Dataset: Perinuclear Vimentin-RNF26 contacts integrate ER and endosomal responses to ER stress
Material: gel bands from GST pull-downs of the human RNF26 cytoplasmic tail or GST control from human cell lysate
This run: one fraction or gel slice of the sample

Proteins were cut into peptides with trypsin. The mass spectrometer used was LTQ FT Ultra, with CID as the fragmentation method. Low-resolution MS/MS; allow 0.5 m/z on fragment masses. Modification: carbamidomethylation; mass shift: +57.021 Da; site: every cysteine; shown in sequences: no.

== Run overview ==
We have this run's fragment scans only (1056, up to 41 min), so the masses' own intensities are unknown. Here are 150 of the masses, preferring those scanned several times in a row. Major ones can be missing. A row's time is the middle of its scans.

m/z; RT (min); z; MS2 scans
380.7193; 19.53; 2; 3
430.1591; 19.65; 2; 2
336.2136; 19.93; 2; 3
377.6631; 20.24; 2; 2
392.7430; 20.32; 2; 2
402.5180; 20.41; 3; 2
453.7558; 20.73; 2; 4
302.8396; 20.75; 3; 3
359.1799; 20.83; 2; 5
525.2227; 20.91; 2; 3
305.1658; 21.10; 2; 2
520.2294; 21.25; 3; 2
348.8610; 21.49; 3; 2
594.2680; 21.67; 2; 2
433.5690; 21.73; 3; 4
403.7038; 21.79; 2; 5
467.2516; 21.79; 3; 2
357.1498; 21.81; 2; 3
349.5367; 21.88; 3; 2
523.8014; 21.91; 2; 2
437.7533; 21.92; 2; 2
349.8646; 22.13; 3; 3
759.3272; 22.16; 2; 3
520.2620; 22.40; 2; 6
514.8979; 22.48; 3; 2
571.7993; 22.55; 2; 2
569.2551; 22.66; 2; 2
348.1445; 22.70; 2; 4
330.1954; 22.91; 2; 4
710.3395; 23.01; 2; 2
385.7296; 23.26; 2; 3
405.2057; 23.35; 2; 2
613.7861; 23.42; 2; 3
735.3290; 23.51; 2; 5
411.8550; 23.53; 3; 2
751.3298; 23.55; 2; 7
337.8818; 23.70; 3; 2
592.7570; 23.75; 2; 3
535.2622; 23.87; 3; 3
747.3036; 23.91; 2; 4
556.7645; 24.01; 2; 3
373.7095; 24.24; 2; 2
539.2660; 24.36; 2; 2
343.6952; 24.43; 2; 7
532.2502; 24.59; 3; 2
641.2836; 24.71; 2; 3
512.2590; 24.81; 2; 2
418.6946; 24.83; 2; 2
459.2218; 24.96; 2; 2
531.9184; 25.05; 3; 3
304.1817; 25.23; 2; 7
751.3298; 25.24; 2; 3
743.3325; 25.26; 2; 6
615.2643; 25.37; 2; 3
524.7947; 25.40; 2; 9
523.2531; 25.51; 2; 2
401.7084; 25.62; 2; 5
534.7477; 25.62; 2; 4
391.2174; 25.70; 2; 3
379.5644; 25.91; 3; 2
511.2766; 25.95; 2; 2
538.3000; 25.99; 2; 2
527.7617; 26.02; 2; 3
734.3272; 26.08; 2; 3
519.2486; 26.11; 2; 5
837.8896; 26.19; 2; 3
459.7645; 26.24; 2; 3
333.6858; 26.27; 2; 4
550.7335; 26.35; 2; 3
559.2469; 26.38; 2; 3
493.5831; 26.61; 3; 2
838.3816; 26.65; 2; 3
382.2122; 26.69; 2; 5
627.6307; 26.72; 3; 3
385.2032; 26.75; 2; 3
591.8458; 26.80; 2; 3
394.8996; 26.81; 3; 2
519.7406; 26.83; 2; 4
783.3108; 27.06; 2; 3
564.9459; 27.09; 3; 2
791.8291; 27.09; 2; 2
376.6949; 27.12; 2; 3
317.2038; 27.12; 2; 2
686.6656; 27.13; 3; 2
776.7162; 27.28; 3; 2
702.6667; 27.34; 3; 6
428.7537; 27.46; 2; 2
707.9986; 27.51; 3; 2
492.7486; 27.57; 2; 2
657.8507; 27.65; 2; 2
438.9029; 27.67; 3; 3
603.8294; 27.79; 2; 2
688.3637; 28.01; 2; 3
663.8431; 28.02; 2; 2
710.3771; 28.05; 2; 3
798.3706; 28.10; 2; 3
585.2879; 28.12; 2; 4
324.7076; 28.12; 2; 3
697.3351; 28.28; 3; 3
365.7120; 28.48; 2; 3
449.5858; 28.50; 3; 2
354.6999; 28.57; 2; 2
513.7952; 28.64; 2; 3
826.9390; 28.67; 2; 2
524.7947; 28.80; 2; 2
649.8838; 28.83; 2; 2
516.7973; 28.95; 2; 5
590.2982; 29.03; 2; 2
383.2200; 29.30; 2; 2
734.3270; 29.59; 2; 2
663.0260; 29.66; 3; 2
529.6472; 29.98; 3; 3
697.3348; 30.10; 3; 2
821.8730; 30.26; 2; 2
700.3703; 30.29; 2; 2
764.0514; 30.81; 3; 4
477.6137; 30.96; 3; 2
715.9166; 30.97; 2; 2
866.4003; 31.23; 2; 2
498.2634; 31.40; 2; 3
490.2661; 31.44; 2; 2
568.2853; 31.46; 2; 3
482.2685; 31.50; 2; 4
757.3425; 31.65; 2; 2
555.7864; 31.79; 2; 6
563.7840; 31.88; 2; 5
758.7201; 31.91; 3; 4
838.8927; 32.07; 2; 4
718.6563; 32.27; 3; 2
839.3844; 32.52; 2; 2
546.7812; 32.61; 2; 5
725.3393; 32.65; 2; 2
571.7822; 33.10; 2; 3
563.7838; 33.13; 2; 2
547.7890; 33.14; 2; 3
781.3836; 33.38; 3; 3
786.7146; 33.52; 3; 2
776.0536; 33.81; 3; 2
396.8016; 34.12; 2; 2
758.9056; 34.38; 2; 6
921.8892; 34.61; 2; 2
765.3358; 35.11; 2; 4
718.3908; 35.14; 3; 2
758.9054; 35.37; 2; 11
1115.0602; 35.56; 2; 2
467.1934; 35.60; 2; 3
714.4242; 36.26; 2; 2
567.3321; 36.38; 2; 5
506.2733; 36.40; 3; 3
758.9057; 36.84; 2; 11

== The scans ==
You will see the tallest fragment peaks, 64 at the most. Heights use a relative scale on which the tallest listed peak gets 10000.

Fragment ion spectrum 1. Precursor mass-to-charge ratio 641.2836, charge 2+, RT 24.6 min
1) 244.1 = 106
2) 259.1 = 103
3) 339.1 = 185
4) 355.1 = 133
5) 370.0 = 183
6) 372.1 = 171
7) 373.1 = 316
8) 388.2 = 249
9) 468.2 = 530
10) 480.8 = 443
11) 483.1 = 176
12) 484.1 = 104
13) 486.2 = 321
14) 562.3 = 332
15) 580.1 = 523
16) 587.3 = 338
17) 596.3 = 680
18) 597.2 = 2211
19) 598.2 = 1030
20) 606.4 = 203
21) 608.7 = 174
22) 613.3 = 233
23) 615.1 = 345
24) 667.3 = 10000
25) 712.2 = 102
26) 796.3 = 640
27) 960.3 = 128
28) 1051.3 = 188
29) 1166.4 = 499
Hits:
* LNEEEPPGGQDP 0.90
Protein: E3 ubiquitin-protein ligase RNF26 (RNF26, Q9BY78)
Explained peaks: y7+ 667.3 | y8+ 796.3 | b4+ 486.2 | b5+ 615.1 | b6+ 712.2 | b11+ 1166.4 | b3-H2O+ 339.1 | b4-H2O+ 468.2 | b5-H2O+ 597.2 | a5+ 587.3

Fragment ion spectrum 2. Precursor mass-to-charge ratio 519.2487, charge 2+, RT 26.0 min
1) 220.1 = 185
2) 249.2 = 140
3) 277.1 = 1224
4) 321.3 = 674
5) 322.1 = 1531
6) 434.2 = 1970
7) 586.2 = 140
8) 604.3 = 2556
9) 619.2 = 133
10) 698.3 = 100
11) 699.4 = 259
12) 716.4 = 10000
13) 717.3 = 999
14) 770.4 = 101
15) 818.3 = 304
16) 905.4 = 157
Hits:
* SAYPGQITSN 0.99
Protein: Serine protease 1 (PRSS1, P00760, Bos taurus), a common contaminant
Explained peaks: y2+ 220.1 | y3+ 321.3 | y4+ 434.2 | y7+ 716.4 | b3+ 322.1 | b6+ 604.3 | b8+ 818.3 | b9+ 905.4 | y7-H2O+ 698.3 | b6-H2O+ 586.2

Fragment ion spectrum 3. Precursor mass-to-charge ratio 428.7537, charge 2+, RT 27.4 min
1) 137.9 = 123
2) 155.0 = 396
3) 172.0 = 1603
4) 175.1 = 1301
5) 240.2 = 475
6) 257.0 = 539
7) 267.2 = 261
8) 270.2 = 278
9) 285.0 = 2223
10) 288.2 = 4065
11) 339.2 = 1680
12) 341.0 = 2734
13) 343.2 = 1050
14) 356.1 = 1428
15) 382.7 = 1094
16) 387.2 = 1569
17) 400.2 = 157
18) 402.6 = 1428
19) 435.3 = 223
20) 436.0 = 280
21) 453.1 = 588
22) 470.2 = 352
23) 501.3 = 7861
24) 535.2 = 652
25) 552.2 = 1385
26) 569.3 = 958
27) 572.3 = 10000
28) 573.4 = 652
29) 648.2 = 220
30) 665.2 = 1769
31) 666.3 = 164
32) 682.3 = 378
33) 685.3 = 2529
Hits:
* GNLANVIR 0.99
Protein: ADP/ATP translocase 2 (SLC25A5, P05141) (or a close relative)
Explained peaks: y1+ 175.1 | y2+ 288.2 | y3+ 387.2 | y4+ 501.3 | y5+ 572.3 | y6+ 685.3 | y6++ 343.2 | b2+ 172.0 | b3+ 285.0 | b4+ 356.1 | b5+ 470.2 | b6+ 569.3 | b7+ 682.3 | y2-H2O+ 270.2 | b2-NH3+ 155.0 | b3-H2O+ 267.2 | b4-NH3+ 339.2 | b5-NH3+ 453.1 | b6-NH3+ 552.2 | b7-NH3+ 665.2 | a3+ 257.0 | y5+ isotope 573.4 | b7-NH3+ isotope 666.3

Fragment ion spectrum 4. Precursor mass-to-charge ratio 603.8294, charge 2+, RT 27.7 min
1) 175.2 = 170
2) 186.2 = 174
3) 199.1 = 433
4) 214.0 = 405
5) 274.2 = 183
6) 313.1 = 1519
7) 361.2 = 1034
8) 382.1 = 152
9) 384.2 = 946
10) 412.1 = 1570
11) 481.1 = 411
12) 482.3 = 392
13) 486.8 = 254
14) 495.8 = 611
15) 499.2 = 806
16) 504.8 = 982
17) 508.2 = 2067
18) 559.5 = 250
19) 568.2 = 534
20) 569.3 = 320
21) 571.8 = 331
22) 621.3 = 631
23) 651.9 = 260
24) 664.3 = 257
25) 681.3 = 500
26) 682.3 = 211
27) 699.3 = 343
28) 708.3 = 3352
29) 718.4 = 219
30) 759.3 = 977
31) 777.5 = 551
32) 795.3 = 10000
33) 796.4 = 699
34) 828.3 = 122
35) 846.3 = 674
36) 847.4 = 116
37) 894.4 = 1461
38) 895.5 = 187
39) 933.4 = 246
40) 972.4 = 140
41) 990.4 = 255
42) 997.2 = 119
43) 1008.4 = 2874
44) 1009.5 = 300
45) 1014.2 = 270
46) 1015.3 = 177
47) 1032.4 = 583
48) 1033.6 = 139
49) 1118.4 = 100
Hits:
* VVNVSSIM[Oxidation]SVR 0.99
Protein: Carbonyl reductase [NADPH] 1 (CBR1, P16152)
Explained peaks: y3+ 361.2 | y4+ 508.2 | y5+ 621.3 | y6+ 708.3 | y7+ 795.3 | y8+ 894.4 | y9+ 1008.4 | y9++ 504.8 | b2+ 199.1 | b3+ 313.1 | b4+ 412.1 | b5+ 499.2 | b7+ 699.3 | b8+ 846.3 | b9+ 933.4 | b10+ 1032.4 | y7-H2O+ 777.5 | y9-H2O+ 990.4 | b5-H2O+ 481.1 | b6-H2O+ 568.2 | b7-H2O+ 681.3 | b8-H2O+ 828.3 | a4+ 384.2 | y7+ isotope 796.4 | b8+ isotope 847.4 | y8+ isotope 895.5 | y9+ isotope 1009.5

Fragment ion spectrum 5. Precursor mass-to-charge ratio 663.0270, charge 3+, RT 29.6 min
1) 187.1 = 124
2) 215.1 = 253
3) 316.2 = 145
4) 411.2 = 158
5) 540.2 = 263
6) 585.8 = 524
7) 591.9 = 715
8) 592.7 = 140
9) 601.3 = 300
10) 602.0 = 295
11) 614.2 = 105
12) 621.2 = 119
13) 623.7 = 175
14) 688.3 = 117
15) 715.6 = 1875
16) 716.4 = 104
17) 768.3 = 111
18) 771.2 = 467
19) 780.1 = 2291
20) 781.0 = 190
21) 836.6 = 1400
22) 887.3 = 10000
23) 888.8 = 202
Hits:
* TITLEVEPSDTIENVKAK 0.90
Protein: Ubiquitin-ribosomal protein eL40 fusion protein (UBA52, P62987) (or a close relative)
Explained peaks: y11++ 601.3 | y13++ 715.6 | y14++ 780.1 | y15++ 836.6 | y16++ 887.3 | y16+++ 591.9 | b2+ 215.1 | b3+ 316.2 | b5-H2O+ 540.2

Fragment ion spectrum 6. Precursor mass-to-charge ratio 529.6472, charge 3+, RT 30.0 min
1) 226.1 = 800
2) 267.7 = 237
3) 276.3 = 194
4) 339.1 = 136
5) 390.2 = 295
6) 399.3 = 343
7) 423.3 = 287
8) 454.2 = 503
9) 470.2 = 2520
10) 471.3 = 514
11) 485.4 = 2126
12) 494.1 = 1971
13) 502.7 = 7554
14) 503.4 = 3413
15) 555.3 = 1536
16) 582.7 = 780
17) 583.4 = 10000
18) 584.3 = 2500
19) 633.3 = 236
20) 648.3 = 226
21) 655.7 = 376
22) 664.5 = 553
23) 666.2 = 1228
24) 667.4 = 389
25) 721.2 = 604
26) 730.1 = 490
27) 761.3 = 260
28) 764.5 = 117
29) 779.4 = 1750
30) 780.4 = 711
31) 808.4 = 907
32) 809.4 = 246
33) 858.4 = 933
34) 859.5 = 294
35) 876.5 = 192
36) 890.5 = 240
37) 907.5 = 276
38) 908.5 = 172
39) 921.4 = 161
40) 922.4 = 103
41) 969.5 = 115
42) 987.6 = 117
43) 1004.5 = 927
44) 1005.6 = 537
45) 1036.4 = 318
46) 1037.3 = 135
Hits:
* RIEAIPQIDKYLK 0.99
Protein: Glutathione S-transferase class-mu 26 kDa isozyme (P08515, Schistosoma japonicum)
Explained peaks: y3+ 423.3 | y5+ 666.2 | y6+ 779.4 | y6++ 390.2 | y7+ 907.5 | y7++ 454.2 | y8+ 1004.5 | y8++ 502.7 | b3+ 399.3 | b4+ 470.2 | b5+ 583.4 | b7+ 808.4 | b9+ 1036.4 | b10++ 582.7 | b11++ 664.5 | b12++ 721.2 | y5-H2O+ 648.3 | y7-NH3+ 890.5 | a5+ 555.3 | y8-H2O++ or y8-NH3++ 494.1 | b4+ isotope 471.3 | b5+ isotope 584.3 | y5+ isotope 667.4 | y6+ isotope 780.4 | b7+ isotope 809.4 | y7+ isotope 908.5 | y8+ isotope 1005.6 | b9+ isotope 1037.3

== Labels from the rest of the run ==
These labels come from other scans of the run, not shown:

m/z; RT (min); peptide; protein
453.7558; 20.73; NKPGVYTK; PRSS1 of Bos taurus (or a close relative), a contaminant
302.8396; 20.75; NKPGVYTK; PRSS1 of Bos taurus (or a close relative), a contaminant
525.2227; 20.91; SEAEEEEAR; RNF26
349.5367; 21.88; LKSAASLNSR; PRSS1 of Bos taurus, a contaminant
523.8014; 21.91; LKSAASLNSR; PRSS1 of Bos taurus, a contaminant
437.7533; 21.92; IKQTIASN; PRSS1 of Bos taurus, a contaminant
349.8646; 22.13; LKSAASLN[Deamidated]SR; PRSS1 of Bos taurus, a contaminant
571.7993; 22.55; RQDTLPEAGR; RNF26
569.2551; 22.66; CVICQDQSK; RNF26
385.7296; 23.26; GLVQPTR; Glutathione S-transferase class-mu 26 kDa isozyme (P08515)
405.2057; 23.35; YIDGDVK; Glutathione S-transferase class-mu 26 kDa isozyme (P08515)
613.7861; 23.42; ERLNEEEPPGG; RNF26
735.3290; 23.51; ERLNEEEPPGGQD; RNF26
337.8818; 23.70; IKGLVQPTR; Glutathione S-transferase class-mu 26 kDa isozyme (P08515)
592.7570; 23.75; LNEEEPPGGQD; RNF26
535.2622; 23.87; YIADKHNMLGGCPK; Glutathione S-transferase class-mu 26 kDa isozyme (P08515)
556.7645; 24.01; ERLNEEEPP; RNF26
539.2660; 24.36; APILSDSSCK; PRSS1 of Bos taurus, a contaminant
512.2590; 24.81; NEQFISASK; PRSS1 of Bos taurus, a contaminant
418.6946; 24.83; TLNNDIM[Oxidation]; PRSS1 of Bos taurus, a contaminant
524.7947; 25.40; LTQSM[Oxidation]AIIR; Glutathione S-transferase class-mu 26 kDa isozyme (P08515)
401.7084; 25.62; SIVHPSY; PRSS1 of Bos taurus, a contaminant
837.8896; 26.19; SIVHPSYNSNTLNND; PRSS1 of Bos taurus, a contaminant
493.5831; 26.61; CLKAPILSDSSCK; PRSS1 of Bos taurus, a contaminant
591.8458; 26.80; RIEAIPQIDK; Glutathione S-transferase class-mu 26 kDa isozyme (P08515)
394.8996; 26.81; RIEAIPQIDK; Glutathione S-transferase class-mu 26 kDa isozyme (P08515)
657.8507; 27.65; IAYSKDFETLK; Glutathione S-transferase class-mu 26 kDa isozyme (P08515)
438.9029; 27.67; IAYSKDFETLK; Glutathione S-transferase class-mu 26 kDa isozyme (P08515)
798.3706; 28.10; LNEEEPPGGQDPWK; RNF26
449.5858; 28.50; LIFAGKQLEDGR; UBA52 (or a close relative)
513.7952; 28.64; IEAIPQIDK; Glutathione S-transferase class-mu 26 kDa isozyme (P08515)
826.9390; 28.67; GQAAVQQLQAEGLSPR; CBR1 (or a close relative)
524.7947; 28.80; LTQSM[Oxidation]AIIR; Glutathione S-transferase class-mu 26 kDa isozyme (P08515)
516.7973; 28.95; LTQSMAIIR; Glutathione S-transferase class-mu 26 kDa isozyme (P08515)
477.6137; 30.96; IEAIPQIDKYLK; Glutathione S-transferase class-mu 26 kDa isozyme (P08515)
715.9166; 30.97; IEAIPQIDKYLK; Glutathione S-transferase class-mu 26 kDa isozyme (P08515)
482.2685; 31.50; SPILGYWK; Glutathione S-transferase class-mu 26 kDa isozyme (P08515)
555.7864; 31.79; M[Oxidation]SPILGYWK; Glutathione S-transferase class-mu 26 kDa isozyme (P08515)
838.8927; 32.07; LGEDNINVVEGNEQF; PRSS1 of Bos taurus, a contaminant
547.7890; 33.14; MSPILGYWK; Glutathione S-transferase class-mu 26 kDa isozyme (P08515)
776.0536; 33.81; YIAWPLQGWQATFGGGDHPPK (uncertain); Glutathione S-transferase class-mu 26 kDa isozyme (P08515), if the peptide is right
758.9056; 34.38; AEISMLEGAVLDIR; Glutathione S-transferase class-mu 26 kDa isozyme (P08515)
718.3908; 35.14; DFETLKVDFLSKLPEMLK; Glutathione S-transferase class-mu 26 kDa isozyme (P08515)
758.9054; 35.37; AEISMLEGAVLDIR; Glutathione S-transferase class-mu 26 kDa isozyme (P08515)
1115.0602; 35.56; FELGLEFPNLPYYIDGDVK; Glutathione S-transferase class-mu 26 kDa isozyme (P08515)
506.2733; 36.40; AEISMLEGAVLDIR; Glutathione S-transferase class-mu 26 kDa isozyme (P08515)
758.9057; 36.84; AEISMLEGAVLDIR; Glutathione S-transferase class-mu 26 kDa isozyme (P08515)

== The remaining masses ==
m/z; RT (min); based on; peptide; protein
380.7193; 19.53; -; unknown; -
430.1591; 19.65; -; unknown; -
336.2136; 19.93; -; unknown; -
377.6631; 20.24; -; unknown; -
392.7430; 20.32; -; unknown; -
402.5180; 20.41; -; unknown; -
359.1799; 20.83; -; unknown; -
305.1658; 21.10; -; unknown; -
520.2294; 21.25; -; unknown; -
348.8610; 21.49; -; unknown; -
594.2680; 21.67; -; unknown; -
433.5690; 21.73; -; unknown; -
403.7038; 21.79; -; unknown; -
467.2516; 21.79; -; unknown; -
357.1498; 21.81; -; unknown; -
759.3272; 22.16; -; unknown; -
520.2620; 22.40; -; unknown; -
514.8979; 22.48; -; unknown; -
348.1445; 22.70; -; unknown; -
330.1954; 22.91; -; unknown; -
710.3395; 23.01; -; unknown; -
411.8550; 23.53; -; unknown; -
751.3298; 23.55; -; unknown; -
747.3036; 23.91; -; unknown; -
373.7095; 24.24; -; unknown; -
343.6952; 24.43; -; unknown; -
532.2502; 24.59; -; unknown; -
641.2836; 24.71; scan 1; LNEEEPPGGQDP; RNF26
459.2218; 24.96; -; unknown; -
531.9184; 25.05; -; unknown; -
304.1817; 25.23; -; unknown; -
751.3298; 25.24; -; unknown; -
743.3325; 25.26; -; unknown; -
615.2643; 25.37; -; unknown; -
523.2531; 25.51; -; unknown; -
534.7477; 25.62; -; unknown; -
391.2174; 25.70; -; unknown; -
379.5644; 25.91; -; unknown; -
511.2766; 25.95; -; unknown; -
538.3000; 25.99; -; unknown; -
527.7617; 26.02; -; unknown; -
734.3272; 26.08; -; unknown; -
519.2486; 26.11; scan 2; SAYPGQITSN; PRSS1 of Bos taurus, a contaminant
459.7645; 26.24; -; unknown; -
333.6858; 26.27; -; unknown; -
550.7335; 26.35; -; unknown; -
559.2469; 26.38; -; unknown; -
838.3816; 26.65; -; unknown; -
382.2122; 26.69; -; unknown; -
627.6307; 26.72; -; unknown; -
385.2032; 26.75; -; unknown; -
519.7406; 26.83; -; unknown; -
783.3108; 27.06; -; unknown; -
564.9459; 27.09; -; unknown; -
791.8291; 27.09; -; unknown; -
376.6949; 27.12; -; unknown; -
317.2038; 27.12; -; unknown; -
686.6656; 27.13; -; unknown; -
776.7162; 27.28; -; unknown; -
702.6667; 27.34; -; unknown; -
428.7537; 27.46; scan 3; GNLANVIR; SLC25A5 (or a close relative)
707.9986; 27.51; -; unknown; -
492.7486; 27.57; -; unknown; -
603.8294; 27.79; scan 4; VVNVSSIM[Oxidation]SVR; CBR1
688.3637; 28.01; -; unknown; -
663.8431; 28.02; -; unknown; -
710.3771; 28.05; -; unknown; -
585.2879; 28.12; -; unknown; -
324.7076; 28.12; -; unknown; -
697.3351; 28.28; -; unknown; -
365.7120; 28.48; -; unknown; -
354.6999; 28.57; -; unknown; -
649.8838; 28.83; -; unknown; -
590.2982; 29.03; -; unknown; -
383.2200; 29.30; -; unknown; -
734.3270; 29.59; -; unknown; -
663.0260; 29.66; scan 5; TITLEVEPSDTIENVKAK; UBA52 (or a close relative)
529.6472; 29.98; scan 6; RIEAIPQIDKYLK; Glutathione S-transferase class-mu 26 kDa isozyme (P08515)
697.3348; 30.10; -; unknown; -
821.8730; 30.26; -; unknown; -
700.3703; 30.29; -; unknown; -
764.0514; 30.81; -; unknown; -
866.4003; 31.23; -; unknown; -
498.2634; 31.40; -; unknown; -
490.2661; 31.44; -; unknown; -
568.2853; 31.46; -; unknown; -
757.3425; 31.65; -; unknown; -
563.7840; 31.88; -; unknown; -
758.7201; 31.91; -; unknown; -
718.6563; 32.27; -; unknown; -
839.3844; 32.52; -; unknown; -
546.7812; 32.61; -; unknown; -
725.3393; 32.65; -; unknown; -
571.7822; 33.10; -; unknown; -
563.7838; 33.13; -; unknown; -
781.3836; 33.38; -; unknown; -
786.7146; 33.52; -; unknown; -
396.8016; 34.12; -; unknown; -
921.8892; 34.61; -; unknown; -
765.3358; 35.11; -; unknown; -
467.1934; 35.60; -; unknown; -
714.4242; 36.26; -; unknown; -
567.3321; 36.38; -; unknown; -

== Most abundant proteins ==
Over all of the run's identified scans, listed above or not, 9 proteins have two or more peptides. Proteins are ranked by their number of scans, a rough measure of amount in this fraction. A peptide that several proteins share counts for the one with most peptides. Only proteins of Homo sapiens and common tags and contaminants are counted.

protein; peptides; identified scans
Glutathione S-transferase class-mu 26 kDa isozyme (P08515, Schistosoma japonicum); 29; 116
Serine protease 1 (PRSS1, P00760, Bos taurus), a common contaminant; 39; 111
E3 ubiquitin-protein ligase RNF26 (RNF26, Q9BY78); 36; 83
Ubiquitin-ribosomal protein eL40 fusion protein (UBA52, P62987) (or a close relative); 10; 34
Carbonyl reductase [NADPH] 1 (CBR1, P16152); 15; 24
ADP/ATP translocase 2 (SLC25A5, P05141); 10; 12
Toll-interacting protein (TOLLIP, Q9H0E2); 7; 8
Glutathione S-transferase P (GSTP1, P09211); 4; 5
Sequestosome-1 (SQSTM1, Q13501); 2; 2